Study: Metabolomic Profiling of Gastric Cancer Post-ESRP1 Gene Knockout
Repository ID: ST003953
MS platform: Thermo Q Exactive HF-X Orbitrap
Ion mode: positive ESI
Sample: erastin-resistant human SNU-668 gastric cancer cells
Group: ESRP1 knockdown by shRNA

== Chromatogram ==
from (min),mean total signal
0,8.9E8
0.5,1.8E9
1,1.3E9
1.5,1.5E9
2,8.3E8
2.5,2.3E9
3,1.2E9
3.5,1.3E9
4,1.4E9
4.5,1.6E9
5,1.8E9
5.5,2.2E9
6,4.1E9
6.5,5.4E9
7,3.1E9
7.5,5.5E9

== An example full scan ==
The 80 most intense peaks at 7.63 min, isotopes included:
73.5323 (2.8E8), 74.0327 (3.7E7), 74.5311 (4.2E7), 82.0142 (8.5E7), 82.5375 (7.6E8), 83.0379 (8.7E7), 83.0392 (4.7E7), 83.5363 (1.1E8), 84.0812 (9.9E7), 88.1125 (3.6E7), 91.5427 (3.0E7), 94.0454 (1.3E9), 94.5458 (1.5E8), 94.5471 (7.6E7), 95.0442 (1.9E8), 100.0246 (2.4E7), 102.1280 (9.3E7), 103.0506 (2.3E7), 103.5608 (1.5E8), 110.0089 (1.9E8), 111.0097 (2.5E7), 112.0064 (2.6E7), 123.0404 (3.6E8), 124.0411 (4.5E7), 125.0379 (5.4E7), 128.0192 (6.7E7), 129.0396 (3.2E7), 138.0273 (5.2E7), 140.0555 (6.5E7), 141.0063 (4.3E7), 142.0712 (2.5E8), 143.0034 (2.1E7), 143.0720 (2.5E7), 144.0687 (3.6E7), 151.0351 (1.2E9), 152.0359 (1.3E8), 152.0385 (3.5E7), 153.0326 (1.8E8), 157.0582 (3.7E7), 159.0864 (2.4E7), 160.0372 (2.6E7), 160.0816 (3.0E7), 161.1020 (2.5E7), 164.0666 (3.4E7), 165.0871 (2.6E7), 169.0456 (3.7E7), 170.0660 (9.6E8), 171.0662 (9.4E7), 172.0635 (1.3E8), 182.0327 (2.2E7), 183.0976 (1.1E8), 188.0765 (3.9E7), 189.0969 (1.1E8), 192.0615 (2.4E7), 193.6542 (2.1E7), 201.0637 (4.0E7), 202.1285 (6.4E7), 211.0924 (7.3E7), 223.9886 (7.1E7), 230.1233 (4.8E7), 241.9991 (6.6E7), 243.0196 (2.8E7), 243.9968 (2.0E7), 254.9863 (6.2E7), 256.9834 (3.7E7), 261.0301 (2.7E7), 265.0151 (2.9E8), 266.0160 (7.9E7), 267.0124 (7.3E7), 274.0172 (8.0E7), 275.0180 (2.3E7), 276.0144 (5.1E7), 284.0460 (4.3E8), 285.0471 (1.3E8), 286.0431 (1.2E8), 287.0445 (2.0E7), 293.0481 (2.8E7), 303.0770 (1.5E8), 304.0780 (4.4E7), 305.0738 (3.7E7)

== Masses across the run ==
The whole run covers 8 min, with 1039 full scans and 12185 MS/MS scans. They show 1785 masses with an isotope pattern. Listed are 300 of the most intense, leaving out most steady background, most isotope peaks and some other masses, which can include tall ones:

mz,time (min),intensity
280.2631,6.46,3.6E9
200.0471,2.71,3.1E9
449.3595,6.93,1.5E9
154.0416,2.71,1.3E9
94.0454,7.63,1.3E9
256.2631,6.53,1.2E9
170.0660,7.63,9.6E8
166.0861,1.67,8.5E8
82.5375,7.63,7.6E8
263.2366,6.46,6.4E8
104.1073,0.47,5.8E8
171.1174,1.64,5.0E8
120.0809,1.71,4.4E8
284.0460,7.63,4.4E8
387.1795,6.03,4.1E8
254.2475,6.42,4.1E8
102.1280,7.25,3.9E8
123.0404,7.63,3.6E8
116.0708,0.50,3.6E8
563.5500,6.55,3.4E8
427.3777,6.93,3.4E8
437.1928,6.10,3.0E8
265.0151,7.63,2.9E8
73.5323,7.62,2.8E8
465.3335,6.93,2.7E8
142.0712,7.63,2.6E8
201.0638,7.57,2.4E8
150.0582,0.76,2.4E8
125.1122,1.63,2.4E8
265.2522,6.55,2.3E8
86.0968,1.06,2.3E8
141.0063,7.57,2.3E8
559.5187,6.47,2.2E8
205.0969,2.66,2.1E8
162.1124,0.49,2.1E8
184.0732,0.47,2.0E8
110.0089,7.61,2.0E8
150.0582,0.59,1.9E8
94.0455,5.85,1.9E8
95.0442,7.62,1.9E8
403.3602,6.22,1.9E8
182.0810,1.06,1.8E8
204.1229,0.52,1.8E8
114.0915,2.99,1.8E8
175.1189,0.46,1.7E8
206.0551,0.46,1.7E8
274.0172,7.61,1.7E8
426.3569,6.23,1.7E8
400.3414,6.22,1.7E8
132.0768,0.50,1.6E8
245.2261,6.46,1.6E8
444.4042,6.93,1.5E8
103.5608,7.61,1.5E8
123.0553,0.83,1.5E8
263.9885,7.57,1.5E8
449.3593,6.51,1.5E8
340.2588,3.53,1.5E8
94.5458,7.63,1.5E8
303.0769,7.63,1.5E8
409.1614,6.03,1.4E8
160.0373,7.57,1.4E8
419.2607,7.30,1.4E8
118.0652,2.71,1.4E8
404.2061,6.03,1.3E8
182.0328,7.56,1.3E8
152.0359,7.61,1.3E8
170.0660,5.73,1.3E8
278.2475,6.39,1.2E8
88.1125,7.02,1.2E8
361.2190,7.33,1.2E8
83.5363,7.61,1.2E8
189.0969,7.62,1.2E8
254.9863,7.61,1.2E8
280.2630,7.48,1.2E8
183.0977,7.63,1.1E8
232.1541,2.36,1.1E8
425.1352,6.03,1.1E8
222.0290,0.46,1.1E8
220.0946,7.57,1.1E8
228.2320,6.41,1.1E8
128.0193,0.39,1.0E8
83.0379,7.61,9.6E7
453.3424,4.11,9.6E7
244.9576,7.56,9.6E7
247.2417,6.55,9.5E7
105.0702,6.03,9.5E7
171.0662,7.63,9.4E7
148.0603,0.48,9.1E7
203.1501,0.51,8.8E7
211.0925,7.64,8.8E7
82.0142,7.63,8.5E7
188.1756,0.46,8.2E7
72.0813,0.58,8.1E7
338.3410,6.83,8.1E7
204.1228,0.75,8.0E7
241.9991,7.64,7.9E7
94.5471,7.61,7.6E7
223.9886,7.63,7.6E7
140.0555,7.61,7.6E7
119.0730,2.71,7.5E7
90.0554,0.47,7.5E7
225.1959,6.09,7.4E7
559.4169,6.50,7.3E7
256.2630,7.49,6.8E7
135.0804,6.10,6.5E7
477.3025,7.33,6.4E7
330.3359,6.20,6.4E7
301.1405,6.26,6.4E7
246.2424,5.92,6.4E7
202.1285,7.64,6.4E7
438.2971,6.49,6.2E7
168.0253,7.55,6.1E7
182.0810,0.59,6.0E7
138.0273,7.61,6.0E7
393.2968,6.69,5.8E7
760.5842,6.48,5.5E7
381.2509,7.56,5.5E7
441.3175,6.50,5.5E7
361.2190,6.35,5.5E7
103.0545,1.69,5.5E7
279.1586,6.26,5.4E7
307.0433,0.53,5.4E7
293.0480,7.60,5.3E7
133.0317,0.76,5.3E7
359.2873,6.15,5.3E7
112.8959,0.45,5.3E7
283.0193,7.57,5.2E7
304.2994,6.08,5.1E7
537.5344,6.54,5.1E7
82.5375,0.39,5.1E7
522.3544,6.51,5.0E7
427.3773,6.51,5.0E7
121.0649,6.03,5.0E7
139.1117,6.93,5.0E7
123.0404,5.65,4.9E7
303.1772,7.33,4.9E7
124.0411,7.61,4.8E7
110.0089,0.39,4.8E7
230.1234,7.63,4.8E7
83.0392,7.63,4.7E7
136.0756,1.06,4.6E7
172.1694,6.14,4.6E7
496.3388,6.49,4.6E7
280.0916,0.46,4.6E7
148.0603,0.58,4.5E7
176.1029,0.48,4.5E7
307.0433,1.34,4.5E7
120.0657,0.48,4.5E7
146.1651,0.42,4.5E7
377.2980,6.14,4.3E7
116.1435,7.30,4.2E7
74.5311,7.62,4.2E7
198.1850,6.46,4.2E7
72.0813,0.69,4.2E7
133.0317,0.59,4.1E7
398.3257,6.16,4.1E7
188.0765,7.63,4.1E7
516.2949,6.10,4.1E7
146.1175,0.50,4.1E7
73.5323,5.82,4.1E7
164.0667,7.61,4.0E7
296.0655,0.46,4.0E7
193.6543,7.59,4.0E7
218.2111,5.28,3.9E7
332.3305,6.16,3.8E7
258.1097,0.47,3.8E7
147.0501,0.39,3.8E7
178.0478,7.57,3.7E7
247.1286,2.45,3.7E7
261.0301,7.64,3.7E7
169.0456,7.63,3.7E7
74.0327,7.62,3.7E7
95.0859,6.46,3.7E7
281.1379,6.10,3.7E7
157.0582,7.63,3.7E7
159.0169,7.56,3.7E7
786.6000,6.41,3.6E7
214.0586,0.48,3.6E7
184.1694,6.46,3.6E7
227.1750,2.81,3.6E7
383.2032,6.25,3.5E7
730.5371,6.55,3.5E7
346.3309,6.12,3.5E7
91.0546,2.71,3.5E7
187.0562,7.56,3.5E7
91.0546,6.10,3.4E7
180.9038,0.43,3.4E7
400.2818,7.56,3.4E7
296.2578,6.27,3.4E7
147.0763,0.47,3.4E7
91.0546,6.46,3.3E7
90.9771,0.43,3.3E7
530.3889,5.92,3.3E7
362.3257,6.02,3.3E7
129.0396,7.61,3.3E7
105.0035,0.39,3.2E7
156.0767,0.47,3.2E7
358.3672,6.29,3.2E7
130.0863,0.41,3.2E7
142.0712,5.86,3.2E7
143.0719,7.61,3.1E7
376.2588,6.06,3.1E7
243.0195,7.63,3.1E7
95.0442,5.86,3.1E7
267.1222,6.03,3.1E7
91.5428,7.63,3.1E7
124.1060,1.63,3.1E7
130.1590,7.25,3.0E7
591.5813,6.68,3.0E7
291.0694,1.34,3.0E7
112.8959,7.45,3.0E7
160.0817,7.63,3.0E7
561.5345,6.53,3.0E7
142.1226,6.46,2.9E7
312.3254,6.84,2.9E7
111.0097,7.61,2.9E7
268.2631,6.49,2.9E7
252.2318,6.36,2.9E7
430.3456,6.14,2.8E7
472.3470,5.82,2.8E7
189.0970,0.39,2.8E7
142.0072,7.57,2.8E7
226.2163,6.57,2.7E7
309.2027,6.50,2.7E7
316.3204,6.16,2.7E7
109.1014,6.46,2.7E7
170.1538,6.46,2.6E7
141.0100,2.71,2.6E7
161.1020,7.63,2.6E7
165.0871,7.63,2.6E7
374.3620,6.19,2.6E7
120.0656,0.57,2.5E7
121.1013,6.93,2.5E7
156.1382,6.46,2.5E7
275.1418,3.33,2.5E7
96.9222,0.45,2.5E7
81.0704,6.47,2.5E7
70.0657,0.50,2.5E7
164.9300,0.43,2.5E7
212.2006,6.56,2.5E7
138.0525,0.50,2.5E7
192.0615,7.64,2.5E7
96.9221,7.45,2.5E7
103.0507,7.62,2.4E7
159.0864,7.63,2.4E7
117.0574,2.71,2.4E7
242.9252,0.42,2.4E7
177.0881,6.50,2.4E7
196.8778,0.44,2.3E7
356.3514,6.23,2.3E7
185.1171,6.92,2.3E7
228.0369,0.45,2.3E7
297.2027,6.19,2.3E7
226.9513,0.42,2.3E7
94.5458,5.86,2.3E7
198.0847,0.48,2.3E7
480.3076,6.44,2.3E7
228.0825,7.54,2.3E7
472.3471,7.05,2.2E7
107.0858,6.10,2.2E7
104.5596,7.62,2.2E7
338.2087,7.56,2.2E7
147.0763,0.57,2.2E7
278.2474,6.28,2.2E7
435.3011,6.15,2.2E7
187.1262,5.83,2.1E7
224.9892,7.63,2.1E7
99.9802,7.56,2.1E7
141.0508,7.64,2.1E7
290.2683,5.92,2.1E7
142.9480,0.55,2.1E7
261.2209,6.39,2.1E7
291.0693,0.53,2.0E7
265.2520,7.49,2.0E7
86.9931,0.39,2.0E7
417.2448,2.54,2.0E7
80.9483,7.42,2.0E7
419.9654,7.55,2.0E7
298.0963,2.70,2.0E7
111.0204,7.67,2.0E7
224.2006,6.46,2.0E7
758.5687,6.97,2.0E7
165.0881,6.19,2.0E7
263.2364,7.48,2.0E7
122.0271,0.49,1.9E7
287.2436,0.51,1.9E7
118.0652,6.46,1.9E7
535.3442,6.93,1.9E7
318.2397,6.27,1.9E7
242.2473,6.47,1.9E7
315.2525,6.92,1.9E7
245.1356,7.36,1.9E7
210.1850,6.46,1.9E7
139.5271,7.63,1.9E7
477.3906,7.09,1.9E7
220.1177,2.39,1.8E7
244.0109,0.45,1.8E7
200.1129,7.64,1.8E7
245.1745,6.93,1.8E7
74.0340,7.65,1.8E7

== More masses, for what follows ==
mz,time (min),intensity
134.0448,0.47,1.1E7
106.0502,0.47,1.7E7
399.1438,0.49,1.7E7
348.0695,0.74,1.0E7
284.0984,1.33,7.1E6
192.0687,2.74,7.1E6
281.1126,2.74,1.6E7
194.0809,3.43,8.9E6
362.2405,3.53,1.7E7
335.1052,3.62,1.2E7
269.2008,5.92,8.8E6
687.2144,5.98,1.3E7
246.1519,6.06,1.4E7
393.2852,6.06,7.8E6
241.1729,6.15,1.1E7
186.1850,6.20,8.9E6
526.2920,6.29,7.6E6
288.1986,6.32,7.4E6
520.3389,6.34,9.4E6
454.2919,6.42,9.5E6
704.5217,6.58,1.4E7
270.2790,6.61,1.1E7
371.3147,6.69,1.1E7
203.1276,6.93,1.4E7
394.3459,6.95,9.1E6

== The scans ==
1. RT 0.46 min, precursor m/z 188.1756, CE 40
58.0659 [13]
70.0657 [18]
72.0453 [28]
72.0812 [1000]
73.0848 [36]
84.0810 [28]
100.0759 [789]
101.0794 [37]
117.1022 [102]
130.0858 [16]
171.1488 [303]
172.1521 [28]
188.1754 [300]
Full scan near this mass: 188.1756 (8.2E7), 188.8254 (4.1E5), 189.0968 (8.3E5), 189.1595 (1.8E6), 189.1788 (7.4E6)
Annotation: [M+H]+ of N1-Acetylspermidine (C9H21N3O); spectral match. CC(=O)NCCCNCCCCN

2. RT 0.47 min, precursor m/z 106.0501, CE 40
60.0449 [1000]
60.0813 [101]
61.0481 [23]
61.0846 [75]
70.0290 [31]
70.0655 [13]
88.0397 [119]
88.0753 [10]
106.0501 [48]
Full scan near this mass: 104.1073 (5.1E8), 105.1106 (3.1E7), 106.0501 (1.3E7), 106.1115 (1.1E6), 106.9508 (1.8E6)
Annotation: Losses from the precursor: H2O to 88.0397, CH2O2 to 60.0449. [M+H]+ of C3H7NO3, probably SERINE, NC(CO)C(=O)O. (p = 0.83). Class: Carboxylic acids and derivatives.
Structure candidates for C3H7NO3 [M+H]+, most likely first: SERINE, NC(CO)C(=O)O 83%; none of these 17%

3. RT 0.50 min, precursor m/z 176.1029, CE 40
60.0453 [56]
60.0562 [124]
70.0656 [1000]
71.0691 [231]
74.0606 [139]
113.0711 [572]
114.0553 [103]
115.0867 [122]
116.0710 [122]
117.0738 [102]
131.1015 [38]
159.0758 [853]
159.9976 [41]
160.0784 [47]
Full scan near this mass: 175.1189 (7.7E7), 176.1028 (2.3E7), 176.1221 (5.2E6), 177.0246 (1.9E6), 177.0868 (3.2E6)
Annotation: [M+H]+ of Citrulline (C6H13N3O3); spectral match. NC(=O)NCCCC(N)C(=O)O

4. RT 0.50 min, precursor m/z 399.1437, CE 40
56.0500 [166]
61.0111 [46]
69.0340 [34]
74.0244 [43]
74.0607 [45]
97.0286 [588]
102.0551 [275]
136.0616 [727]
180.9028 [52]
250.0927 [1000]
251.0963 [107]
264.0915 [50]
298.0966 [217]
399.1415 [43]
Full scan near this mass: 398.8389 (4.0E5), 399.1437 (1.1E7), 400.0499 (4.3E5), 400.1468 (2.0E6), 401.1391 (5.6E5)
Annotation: Level 2: S-adenosyl-L-methionine | C15H23N6O5S | [M]+ | C[S+](CCC(N)C(=O)O)CC1OC(n2cnc3c(N)ncnc32)C(O)C1O

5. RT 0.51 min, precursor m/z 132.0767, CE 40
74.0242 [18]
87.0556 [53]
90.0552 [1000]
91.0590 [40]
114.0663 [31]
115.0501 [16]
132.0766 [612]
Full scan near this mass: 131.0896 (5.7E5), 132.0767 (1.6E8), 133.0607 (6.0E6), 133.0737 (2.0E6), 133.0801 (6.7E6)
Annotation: [M+H]+ of C4H9N3O2, probably Creatine, CN(CC(=O)O)C(=N)N. (p = 0.86). Class: Carboxylic acids and derivatives.
Structure candidates for C4H9N3O2 [M+H]+, most likely first: Creatine, CN(CC(=O)O)C(=N)N 86%; none of these 14%

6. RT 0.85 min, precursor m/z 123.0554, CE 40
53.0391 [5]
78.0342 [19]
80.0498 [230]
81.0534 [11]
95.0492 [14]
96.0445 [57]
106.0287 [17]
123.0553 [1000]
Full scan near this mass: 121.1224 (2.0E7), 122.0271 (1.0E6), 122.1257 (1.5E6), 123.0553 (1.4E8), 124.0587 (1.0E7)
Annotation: C6H6N2O, seen as [M+H]+. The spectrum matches Nicotinamide, NC(=O)c1cccnc1 (MSI level 2).

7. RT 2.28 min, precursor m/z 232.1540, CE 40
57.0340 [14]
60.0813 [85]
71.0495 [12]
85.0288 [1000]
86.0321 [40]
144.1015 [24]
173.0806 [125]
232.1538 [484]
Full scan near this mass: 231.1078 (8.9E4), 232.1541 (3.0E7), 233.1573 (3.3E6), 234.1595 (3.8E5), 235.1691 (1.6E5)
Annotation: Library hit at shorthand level: CAR 4:0 | C11H21NO4 | [M+H]+. The spectrum gives chain length, not branching or attachment site.

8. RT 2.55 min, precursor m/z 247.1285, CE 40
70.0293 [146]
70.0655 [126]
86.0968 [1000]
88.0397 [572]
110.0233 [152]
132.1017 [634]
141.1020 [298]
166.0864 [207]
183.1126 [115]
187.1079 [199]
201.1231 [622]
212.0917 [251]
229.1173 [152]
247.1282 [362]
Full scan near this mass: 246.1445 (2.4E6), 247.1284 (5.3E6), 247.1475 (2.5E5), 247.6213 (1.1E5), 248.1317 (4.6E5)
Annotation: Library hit: aspartylleucine; C10H18N2O5; [M+H]+; CC(C)CC(NC(=O)C(N)CC(=O)O)C(=O)O. Stereochemistry is not determined.

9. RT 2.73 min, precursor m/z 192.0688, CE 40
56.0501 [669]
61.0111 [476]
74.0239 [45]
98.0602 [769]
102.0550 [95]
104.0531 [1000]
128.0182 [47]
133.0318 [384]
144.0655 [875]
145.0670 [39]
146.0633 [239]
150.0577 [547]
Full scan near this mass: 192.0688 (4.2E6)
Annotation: Putatively N-acetyl-dl-methionine (C7H13NO3S, [M+H]+): CSCCC(NC(C)=O)C(=O)O Alternative with the same formula: CCCC(=O)NC(CS)C(=O)O.

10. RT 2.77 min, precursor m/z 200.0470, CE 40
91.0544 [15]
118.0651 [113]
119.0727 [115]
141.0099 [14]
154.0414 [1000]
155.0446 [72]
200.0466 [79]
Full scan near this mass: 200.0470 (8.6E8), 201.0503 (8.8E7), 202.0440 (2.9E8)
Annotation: Putatively Fenclonine (C9H10ClNO2, [M+H]+): NC(Cc1ccc(Cl)cc1)C(=O)O

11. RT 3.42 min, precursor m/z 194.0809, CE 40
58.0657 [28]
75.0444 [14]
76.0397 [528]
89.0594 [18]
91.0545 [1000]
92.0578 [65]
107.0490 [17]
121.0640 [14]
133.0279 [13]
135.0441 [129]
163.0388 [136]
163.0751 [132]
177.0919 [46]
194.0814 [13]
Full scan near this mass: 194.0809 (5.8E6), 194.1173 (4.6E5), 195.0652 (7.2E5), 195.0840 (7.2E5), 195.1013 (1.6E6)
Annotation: Losses from the precursor: CH5N to 163.0388. [M+H]+ of C10H11NO3, probably Phenylacetylglycine, O=C(O)CNC(=O)Cc1ccccc1. (p = 0.83).
Structure candidates for C10H11NO3 [M+H]+, most likely first: Phenylacetylglycine, O=C(O)CNC(=O)Cc1ccccc1 83%; none of these 17%

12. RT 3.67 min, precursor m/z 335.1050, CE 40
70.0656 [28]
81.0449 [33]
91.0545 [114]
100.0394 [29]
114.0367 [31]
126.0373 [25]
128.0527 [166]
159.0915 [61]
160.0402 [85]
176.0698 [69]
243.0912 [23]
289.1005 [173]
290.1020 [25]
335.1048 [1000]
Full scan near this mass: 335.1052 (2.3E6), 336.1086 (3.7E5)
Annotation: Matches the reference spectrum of Penicillin G. Formula C16H18N2O4S, ion [M+H]+, structure CC1(C)SC2C(NC(=O)Cc3ccccc3)C(=O)N2C1C(=O)O.

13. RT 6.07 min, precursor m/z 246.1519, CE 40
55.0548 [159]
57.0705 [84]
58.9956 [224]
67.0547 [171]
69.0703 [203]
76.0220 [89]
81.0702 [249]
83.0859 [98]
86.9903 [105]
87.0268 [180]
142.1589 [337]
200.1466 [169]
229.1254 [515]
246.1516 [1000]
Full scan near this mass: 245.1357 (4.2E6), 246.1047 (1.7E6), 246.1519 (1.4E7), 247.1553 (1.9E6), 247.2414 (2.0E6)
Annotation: Losses from the precursor: NH3 to 229.1254, CH2O2 to 200.1466. Tentatively 2-octyl-1,3-thiazolidine-4-carboxylic acid, CCCCCCCCC1NC(C(=O)O)CS1 (C12H23NO2S, [M+H]+). (p = 0.69).
Structure candidates for C12H23NO2S [M+H]+, most likely first: 2-octyl-1,3-thiazolidine-4-carboxylic acid, CCCCCCCCC1NC(C(=O)O)CS1 69%; none of these 31%

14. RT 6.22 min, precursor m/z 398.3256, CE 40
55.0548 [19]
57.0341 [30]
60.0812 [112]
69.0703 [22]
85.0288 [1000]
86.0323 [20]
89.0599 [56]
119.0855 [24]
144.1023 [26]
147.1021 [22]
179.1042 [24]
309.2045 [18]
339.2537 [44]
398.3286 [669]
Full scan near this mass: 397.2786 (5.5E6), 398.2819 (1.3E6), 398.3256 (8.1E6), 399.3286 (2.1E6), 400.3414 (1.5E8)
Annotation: Level 3: CAR 16:1 | C23H43NO4 | [M+H]+. The chain is known only by its carbons and double bonds.

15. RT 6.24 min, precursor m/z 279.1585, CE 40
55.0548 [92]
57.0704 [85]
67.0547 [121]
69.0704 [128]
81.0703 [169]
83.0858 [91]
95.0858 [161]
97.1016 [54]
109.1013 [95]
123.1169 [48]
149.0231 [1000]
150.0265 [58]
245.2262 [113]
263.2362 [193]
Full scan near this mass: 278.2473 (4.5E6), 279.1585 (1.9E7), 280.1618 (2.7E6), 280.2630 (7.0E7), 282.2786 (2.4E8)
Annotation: Formula C16H22O4, ion [M+H]+. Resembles Dibutyl phthalate (CCCCOC(=O)c1ccccc1C(=O)OCCCC) but not peak for peak; possibly an isomer.

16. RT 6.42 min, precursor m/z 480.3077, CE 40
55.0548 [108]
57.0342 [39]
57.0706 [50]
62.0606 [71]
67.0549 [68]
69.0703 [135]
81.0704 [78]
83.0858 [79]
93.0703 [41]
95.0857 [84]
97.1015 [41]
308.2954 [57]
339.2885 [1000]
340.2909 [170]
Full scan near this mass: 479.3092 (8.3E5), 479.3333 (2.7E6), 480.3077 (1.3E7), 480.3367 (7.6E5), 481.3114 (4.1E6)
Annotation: Level 3: LPE 18:1 | C23H46NO7P | [M+H]+. Double-bond position and branching are not determined.

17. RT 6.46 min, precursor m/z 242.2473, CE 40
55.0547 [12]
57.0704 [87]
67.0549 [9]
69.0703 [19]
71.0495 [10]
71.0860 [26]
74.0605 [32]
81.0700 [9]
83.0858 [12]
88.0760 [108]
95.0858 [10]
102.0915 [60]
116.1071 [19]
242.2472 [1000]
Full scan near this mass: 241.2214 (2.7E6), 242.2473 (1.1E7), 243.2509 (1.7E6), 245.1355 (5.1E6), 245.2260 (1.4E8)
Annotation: [M+H]+ of C15H31NO; a weak lead is Pentadecanamide, CCCCCCCCCCCCCCC(N)=O or something close to it. (p = 0.53).
Structure candidates for C15H31NO [M+H]+, most likely first: Pentadecanamide, CCCCCCCCCCCCCCC(N)=O 29%; none of these 71%

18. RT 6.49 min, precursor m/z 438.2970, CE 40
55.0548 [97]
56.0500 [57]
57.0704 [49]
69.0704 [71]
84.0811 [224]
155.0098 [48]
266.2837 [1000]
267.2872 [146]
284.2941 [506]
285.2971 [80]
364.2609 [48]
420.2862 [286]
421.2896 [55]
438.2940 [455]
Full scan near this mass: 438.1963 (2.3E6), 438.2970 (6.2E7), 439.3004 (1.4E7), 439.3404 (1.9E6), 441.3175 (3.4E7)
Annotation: Level 3: C21H44NO6P | [M+H]+ | LPE O-16:1 or isomer.

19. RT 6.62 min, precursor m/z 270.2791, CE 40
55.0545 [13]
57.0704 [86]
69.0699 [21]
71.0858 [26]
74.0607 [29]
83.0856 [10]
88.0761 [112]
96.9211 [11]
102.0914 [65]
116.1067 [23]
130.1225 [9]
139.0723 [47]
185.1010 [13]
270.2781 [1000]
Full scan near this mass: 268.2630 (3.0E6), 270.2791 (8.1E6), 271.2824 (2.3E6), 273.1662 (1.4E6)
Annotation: [M+H]+ of C17H35NO; a weak lead is Heptadecanamide, CCCCCCCCCCCCCCCCC(N)=O or something close to it. (p = 0.57)

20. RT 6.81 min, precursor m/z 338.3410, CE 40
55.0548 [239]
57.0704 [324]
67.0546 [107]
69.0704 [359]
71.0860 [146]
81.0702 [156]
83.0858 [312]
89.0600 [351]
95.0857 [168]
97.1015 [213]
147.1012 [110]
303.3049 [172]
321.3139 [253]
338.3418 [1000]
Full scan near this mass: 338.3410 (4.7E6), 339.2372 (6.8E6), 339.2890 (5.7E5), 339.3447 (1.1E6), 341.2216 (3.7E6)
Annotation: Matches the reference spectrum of FA 22:1 amide: C22H43NO, ion [M+H]+.

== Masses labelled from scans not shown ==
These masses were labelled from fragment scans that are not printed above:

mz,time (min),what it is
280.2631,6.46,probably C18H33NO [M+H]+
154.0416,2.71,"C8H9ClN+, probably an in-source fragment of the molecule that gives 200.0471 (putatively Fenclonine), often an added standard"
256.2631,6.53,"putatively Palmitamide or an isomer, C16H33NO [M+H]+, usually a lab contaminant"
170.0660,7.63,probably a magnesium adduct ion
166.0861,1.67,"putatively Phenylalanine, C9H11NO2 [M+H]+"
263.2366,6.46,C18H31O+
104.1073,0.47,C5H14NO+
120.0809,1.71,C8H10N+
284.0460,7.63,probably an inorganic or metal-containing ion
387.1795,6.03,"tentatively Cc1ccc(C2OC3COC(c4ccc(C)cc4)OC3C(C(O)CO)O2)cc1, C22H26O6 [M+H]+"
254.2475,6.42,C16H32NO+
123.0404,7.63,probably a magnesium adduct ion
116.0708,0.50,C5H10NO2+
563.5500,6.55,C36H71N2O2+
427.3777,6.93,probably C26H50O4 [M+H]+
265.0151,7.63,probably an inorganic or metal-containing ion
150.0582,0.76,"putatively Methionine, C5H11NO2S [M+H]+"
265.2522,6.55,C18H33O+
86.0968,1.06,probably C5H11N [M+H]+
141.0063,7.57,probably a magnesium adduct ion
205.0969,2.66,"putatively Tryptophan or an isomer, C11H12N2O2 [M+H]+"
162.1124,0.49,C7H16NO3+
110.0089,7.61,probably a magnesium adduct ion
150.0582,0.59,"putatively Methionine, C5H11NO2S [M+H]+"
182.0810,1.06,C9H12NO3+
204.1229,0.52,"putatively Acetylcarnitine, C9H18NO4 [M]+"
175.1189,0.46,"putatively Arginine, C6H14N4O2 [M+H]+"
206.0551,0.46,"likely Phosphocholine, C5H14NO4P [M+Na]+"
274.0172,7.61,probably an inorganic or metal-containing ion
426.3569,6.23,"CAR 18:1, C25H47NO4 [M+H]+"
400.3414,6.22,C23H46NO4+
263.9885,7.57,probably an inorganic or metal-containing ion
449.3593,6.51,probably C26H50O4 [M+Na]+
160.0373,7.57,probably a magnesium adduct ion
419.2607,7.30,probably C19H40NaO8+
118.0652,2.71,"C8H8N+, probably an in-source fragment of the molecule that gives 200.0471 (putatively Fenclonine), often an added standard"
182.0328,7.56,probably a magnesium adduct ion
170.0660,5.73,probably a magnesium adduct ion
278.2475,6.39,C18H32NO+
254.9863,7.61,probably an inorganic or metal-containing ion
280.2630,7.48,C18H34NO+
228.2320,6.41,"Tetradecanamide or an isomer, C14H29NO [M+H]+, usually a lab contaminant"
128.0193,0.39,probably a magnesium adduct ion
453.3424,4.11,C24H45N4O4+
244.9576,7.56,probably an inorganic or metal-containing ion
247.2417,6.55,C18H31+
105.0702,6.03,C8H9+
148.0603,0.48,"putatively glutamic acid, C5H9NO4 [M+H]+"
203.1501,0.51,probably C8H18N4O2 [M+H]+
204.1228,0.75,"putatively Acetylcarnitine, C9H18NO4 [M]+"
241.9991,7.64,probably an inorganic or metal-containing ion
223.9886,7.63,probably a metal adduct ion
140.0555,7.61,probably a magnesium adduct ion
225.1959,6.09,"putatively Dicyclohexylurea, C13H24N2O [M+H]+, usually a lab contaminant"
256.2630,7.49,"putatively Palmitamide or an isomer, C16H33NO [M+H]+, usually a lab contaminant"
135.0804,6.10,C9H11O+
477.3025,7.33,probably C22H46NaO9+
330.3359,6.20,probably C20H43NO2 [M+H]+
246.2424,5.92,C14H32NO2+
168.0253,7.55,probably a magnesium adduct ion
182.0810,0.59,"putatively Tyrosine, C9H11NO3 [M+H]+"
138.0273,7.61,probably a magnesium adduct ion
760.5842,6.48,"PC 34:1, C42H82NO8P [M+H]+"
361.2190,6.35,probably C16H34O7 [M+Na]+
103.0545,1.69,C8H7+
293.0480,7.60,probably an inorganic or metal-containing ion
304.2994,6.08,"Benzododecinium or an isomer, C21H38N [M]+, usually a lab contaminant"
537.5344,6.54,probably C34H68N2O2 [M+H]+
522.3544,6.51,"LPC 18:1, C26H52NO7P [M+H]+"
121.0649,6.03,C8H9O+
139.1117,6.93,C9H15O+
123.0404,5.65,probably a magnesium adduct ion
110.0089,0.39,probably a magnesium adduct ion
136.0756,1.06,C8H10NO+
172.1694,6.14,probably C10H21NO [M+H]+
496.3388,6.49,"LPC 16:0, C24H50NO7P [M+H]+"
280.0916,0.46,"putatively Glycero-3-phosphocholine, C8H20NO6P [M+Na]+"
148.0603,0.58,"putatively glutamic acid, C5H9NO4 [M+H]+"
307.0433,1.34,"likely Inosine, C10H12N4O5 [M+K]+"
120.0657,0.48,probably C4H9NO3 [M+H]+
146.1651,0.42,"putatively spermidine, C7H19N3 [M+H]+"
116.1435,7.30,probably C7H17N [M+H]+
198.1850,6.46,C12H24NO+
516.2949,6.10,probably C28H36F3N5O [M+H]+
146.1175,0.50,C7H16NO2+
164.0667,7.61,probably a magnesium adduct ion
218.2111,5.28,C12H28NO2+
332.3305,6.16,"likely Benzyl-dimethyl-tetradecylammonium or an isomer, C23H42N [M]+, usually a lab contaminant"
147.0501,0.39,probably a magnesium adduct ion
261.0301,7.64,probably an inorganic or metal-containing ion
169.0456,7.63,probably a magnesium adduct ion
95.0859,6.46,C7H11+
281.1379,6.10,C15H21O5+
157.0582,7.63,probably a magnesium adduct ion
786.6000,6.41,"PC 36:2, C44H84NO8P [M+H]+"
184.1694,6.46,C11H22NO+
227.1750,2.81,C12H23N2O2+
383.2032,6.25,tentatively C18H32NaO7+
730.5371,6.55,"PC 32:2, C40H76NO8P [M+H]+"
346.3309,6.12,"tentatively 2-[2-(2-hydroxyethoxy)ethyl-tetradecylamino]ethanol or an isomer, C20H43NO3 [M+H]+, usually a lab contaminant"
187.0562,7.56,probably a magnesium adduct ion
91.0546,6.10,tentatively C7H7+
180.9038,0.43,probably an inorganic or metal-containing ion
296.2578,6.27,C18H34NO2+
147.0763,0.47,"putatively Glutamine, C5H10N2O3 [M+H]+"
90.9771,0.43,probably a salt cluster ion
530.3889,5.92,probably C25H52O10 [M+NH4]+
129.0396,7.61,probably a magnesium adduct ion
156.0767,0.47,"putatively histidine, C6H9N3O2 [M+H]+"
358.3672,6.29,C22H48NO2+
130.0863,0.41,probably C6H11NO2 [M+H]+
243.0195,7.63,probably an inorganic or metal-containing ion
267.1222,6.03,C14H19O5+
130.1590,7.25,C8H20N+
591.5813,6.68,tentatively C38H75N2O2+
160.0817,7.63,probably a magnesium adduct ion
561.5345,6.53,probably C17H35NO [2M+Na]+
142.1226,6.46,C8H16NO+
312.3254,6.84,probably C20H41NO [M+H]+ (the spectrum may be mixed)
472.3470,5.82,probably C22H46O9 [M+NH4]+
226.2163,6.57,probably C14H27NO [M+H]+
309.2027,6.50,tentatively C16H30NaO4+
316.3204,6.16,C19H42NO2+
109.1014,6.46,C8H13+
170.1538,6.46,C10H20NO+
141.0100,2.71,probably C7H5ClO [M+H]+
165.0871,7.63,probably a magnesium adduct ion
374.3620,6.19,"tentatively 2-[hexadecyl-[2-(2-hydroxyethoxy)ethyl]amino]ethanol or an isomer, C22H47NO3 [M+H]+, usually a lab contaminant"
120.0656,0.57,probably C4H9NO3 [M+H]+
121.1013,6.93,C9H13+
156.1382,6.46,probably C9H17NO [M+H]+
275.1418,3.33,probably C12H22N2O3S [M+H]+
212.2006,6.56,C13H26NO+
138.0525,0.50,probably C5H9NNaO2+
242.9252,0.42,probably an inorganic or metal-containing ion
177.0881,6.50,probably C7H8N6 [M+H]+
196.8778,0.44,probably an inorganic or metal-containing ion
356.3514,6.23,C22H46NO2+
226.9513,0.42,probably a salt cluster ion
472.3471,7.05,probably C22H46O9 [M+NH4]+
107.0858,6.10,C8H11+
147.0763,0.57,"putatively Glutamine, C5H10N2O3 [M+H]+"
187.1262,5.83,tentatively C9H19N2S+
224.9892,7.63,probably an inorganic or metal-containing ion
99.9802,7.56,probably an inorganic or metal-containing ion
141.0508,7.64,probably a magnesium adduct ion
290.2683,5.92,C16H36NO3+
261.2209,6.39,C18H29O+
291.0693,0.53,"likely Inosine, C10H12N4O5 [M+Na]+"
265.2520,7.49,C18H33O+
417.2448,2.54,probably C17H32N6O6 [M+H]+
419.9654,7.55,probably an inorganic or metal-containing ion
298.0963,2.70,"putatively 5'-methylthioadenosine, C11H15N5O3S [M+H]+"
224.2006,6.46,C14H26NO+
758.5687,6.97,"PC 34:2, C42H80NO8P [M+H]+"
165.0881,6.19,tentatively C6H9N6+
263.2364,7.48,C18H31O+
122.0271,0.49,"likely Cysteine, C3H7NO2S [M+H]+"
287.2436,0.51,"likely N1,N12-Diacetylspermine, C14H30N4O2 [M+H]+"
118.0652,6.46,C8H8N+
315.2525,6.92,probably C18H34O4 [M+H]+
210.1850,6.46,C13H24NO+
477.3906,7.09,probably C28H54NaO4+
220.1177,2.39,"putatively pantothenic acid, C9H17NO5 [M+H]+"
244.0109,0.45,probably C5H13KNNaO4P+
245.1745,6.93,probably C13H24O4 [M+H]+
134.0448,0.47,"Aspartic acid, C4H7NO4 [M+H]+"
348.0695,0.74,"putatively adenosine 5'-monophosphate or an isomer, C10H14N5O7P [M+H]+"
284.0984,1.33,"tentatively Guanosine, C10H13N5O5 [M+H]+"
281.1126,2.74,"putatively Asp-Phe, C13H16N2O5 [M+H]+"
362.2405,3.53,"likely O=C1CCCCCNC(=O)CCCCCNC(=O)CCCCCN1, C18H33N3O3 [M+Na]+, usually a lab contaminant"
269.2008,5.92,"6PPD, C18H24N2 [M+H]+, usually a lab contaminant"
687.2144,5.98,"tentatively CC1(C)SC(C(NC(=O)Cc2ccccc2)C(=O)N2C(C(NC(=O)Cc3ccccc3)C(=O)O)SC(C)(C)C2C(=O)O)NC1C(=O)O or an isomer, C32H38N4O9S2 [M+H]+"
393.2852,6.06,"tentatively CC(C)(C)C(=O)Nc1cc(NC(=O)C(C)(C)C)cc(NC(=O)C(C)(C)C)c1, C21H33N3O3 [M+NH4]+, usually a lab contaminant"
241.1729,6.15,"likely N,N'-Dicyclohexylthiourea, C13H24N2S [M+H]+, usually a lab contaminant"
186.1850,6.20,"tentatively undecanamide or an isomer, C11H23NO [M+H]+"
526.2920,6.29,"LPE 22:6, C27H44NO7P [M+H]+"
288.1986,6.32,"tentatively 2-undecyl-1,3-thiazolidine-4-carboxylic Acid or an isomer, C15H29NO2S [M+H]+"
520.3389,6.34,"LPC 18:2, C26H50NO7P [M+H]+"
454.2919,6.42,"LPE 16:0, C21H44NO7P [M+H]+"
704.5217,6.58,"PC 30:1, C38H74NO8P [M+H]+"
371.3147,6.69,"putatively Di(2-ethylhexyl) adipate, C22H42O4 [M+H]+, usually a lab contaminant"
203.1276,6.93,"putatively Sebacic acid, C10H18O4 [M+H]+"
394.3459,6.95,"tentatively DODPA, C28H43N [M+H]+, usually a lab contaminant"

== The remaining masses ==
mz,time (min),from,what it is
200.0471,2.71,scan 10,"putatively Fenclonine, C9H10ClNO2 [M+H]+, often an added standard"
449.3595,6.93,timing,probably [M+Na]+ of the molecule that gives 427.3777 (C26H50O4)
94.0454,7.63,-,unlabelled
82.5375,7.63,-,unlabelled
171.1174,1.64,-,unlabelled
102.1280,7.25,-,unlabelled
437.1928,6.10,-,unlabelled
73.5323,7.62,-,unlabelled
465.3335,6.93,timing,probably [M+K]+ of the molecule that gives 427.3777 (C26H50O4)
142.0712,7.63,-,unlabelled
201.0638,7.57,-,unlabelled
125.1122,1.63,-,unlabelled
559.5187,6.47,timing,probably [2M+H]+ of the molecule that gives 280.2631 (C18H33NO)
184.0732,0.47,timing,probably [M+H]+ of the molecule that gives 206.0551 (likely Phosphocholine)
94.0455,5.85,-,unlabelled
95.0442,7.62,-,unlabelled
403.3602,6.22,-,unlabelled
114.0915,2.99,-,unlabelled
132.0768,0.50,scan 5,"likely Creatine, C4H9N3O2 [M+H]+"
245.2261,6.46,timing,probably [M+H-H2O]+ of the molecule that gives 263.2366 (C18H30O)
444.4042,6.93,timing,probably [M+NH4]+ of the molecule that gives 427.3777 (C26H50O4)
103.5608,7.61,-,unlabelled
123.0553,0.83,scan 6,"putatively Nicotinamide, C6H6N2O [M+H]+"
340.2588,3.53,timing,"probably [M+H]+ of the molecule that gives 362.2405 (likely O=C1CCCCCNC(=O)CCCCCNC(=O)CCCCCN1), usually a lab contaminant"
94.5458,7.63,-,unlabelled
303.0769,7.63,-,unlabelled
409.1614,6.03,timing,probably [M+Na]+ of the molecule that gives 387.1795 (C22H26O6)
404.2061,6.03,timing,probably [M+NH4]+ of the molecule that gives 387.1795 (C22H26O6)
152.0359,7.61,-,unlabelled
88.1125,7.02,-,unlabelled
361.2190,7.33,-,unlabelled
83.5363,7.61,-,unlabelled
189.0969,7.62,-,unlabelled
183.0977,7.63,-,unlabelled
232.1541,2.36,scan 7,"putatively CAR 4:0, C11H21NO4 [M+H]+"
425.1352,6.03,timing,probably [M+K]+ of the molecule that gives 387.1795 (C22H26O6)
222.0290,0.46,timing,probably [M+K]+ of the molecule that gives 206.0551 (likely Phosphocholine)
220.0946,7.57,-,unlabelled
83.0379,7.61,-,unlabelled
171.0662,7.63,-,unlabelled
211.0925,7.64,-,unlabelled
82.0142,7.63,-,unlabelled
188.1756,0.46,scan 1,"putatively N1-Acetylspermidine, C9H21N3O [M+H]+"
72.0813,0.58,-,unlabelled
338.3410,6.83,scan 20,"putatively FA 22:1 amide, C22H43NO [M+H]+, usually a lab contaminant"
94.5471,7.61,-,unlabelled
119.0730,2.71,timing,"probably an in-source fragment of the molecule that gives 200.0471 (putatively Fenclonine), often an added standard"
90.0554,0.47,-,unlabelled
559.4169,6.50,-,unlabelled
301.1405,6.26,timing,"probably [M+Na]+ of the molecule that gives 279.1586 (tentatively Dibutyl phthalate or an isomer), usually a lab contaminant"
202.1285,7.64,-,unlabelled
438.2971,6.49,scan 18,"tentatively LPE O-16:1 or an isomer, C21H44NO6P [M+H]+"
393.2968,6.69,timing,"probably [M+Na]+ of the molecule that gives 371.3147 (putatively Di(2-ethylhexyl) adipate), usually a lab contaminant"
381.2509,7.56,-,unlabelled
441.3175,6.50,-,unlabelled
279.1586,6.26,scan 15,"tentatively Dibutyl phthalate or an isomer, C16H22O4 [M+H]+, usually a lab contaminant"
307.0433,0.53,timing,probably [M+K]+ of the molecule that gives 291.0693 (likely Inosine)
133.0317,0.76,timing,probably [M+H-NH3]+ of the molecule that gives 150.0582 (putatively Methionine)
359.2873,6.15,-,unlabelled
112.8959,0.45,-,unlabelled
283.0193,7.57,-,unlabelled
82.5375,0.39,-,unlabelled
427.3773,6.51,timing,probably [M+H]+ of the molecule that gives 449.3593 (C26H50O4)
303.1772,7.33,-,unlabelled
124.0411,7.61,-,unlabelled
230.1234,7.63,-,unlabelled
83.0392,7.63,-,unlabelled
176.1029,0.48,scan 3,"putatively Citrulline, C6H13N3O3 [M+H]+"
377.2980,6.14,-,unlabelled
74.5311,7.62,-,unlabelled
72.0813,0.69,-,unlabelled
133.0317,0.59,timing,probably [M+H-NH3]+ of the molecule that gives 150.0582 (putatively Methionine)
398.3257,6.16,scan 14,"CAR 16:1, C23H43NO4 [M+H]+"
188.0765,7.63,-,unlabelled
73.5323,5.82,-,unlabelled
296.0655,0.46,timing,probably [M+K]+ of the molecule that gives 280.0916 (putatively Glycero-3-phosphocholine)
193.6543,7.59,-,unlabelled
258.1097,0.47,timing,probably [M+H]+ of the molecule that gives 280.0916 (putatively Glycero-3-phosphocholine)
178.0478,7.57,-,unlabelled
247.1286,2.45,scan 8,"putatively aspartylleucine or an isomer, C10H18N2O5 [M+H]+"
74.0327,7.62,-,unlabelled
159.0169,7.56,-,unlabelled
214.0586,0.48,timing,probably [M+K]+ of the molecule that gives 176.1029 (putatively Citrulline)
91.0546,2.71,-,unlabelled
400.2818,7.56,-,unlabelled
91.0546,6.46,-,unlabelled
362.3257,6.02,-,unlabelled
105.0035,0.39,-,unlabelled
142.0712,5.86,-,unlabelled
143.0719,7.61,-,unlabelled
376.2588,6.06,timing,"probably [M+H]+ of the molecule that gives 393.2852 (C21H33N3O3), usually a lab contaminant"
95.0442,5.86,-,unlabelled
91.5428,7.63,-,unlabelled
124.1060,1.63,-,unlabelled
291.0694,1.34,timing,probably [M+Na]+ of the molecule that gives 307.0433 (likely Inosine)
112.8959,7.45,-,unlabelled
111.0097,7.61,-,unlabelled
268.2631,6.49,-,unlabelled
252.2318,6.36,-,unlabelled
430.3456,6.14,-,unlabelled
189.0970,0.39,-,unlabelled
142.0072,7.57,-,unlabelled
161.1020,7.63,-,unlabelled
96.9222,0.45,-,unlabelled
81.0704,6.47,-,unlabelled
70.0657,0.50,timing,probably an in-source fragment of the molecule that gives 176.1029 (putatively Citrulline)
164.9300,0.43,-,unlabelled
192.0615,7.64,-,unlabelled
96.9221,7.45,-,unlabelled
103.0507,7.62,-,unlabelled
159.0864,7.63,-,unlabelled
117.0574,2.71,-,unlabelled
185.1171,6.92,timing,probably [M+H-H2O]+ of the molecule that gives 203.1276 (putatively Sebacic acid)
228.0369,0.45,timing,probably [M+2Na-H]+ of the molecule that gives 206.0551 (likely Phosphocholine)
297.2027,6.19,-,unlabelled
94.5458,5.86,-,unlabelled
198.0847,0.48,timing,probably [M+Na]+ of the molecule that gives 176.1029 (putatively Citrulline)
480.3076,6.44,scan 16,"LPE 18:1, C23H46NO7P [M+H]+"
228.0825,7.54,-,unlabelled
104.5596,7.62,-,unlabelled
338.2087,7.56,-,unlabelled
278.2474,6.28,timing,probably [M+H-H2O]+ of the molecule that gives 296.2578 (C18H33NO2)
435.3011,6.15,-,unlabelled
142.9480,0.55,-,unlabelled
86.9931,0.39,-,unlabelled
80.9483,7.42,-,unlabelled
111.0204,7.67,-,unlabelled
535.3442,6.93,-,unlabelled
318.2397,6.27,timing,probably [M+Na]+ of the molecule that gives 296.2578 (C18H33NO2)
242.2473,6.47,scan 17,"tentatively Pentadecanamide or an isomer, C15H31NO [M+H]+"
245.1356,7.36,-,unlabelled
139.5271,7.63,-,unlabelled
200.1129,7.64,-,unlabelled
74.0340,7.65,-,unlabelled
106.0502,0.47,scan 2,"likely SERINE, C3H7NO3 [M+H]+"
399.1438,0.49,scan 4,"putatively S-adenosyl-L-methionine, C15H23N6O5S [M]+"
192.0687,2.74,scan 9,"putatively N-acetyl-dl-methionine or an isomer, C7H13NO3S [M+H]+"
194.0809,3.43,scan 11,"likely Phenylacetylglycine, C10H11NO3 [M+H]+"
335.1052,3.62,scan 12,"putatively Penicillin G, C16H18N2O4S [M+H]+"
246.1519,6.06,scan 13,"tentatively 2-octyl-1,3-thiazolidine-4-carboxylic acid, C12H23NO2S [M+H]+"
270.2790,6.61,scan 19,"tentatively Heptadecanamide or an isomer, C17H35NO [M+H]+, usually a lab contaminant"

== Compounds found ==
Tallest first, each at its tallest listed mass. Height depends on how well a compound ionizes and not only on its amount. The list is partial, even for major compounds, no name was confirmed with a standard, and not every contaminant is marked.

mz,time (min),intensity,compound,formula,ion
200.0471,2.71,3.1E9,"putatively Fenclonine, often an added standard",C9H10ClNO2,[M+H]+
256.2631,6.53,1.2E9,"putatively Palmitamide or an isomer, usually a lab contaminant",C16H33NO,[M+H]+
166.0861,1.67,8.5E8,putatively Phenylalanine,C9H11NO2,[M+H]+
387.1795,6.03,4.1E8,tentatively Cc1ccc(C2OC3COC(c4ccc(C)cc4)OC3C(C(O)CO)O2)cc1,C22H26O6,[M+H]+
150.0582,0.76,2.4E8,putatively Methionine,C5H11NO2S,[M+H]+
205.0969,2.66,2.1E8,putatively Tryptophan or an isomer,C11H12N2O2,[M+H]+
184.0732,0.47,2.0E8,likely Phosphocholine,C5H14NO4P,probably [M+H]+
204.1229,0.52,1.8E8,putatively Acetylcarnitine,C9H18NO4,[M]+
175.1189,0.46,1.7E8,putatively Arginine,C6H14N4O2,[M+H]+
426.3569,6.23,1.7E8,CAR 18:1,C25H47NO4,[M+H]+
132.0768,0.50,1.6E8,likely Creatine,C4H9N3O2,[M+H]+
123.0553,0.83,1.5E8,putatively Nicotinamide,C6H6N2O,[M+H]+
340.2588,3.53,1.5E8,"likely O=C1CCCCCNC(=O)CCCCCNC(=O)CCCCCN1, usually a lab contaminant",C18H33N3O3,probably [M+H]+
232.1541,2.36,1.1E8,putatively CAR 4:0,C11H21NO4,[M+H]+
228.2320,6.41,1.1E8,"Tetradecanamide or an isomer, usually a lab contaminant",C14H29NO,[M+H]+
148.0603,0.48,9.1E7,putatively glutamic acid,C5H9NO4,[M+H]+
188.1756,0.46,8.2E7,putatively N1-Acetylspermidine,C9H21N3O,[M+H]+
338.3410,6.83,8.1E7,"putatively FA 22:1 amide, usually a lab contaminant",C22H43NO,[M+H]+
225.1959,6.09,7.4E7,"putatively Dicyclohexylurea, usually a lab contaminant",C13H24N2O,[M+H]+
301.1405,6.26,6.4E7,"tentatively Dibutyl phthalate or an isomer, usually a lab contaminant",C16H22O4,probably [M+Na]+
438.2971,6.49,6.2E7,tentatively LPE O-16:1 or an isomer,C21H44NO6P,[M+H]+
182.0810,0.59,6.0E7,putatively Tyrosine,C9H11NO3,[M+H]+
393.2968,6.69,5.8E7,"putatively Di(2-ethylhexyl) adipate, usually a lab contaminant",C22H42O4,probably [M+Na]+
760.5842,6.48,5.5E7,PC 34:1,C42H82NO8P,[M+H]+
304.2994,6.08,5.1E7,"Benzododecinium or an isomer, usually a lab contaminant",C21H38N,[M]+
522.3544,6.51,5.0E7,LPC 18:1,C26H52NO7P,[M+H]+
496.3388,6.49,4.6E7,LPC 16:0,C24H50NO7P,[M+H]+
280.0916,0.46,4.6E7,putatively Glycero-3-phosphocholine,C8H20NO6P,[M+Na]+
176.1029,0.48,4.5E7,putatively Citrulline,C6H13N3O3,[M+H]+
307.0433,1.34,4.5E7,likely Inosine,C10H12N4O5,[M+K]+
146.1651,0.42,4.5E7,putatively spermidine,C7H19N3,[M+H]+
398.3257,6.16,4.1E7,CAR 16:1,C23H43NO4,[M+H]+
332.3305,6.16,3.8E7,"likely Benzyl-dimethyl-tetradecylammonium or an isomer, usually a lab contaminant",C23H42N,[M]+
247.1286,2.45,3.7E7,putatively aspartylleucine or an isomer,C10H18N2O5,[M+H]+
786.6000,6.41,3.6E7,PC 36:2,C44H84NO8P,[M+H]+
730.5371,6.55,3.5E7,PC 32:2,C40H76NO8P,[M+H]+
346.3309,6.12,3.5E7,"tentatively 2-[2-(2-hydroxyethoxy)ethyl-tetradecylamino]ethanol or an isomer, usually a lab contaminant",C20H43NO3,[M+H]+
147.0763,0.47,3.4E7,putatively Glutamine,C5H10N2O3,[M+H]+
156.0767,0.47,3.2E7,putatively histidine,C6H9N3O2,[M+H]+
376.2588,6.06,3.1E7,"tentatively CC(C)(C)C(=O)Nc1cc(NC(=O)C(C)(C)C)cc(NC(=O)C(C)(C)C)c1, usually a lab contaminant",C21H33N3O3,probably [M+H]+
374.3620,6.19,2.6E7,"tentatively 2-[hexadecyl-[2-(2-hydroxyethoxy)ethyl]amino]ethanol or an isomer, usually a lab contaminant",C22H47NO3,[M+H]+
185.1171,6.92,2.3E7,putatively Sebacic acid,C10H18O4,probably [M+H-H2O]+
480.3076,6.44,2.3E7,LPE 18:1,C23H46NO7P,[M+H]+
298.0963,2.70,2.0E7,putatively 5'-methylthioadenosine,C11H15N5O3S,[M+H]+
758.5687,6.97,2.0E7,PC 34:2,C42H80NO8P,[M+H]+
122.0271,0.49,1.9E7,likely Cysteine,C3H7NO2S,[M+H]+
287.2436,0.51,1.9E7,"likely N1,N12-Diacetylspermine",C14H30N4O2,[M+H]+
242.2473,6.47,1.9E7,tentatively Pentadecanamide or an isomer,C15H31NO,[M+H]+
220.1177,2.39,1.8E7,putatively pantothenic acid,C9H17NO5,[M+H]+
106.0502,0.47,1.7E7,likely SERINE,C3H7NO3,[M+H]+
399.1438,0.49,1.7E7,putatively S-adenosyl-L-methionine,C15H23N6O5S,[M]+
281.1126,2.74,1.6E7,putatively Asp-Phe,C13H16N2O5,[M+H]+
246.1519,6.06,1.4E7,"tentatively 2-octyl-1,3-thiazolidine-4-carboxylic acid",C12H23NO2S,[M+H]+
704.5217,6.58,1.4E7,PC 30:1,C38H74NO8P,[M+H]+
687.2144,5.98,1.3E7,tentatively CC1(C)SC(C(NC(=O)Cc2ccccc2)C(=O)N2C(C(NC(=O)Cc3ccccc3)C(=O)O)SC(C)(C)C2C(=O)O)NC1C(=O)O or an isomer,C32H38N4O9S2,[M+H]+
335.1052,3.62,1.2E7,putatively Penicillin G,C16H18N2O4S,[M+H]+
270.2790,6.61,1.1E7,"tentatively Heptadecanamide or an isomer, usually a lab contaminant",C17H35NO,[M+H]+
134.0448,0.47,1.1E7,Aspartic acid,C4H7NO4,[M+H]+
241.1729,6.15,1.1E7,"likely N,N'-Dicyclohexylthiourea, usually a lab contaminant",C13H24N2S,[M+H]+
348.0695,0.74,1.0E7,putatively adenosine 5'-monophosphate or an isomer,C10H14N5O7P,[M+H]+
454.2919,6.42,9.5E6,LPE 16:0,C21H44NO7P,[M+H]+
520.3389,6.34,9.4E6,LPC 18:2,C26H50NO7P,[M+H]+
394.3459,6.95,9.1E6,"tentatively DODPA, usually a lab contaminant",C28H43N,[M+H]+
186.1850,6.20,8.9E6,tentatively undecanamide or an isomer,C11H23NO,[M+H]+
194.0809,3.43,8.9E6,likely Phenylacetylglycine,C10H11NO3,[M+H]+
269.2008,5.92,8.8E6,"6PPD, usually a lab contaminant",C18H24N2,[M+H]+
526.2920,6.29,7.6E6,LPE 22:6,C27H44NO7P,[M+H]+
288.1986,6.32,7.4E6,"tentatively 2-undecyl-1,3-thiazolidine-4-carboxylic Acid or an isomer",C15H29NO2S,[M+H]+
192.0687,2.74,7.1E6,putatively N-acetyl-dl-methionine or an isomer,C7H13NO3S,[M+H]+
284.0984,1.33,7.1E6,tentatively Guanosine,C10H13N5O5,[M+H]+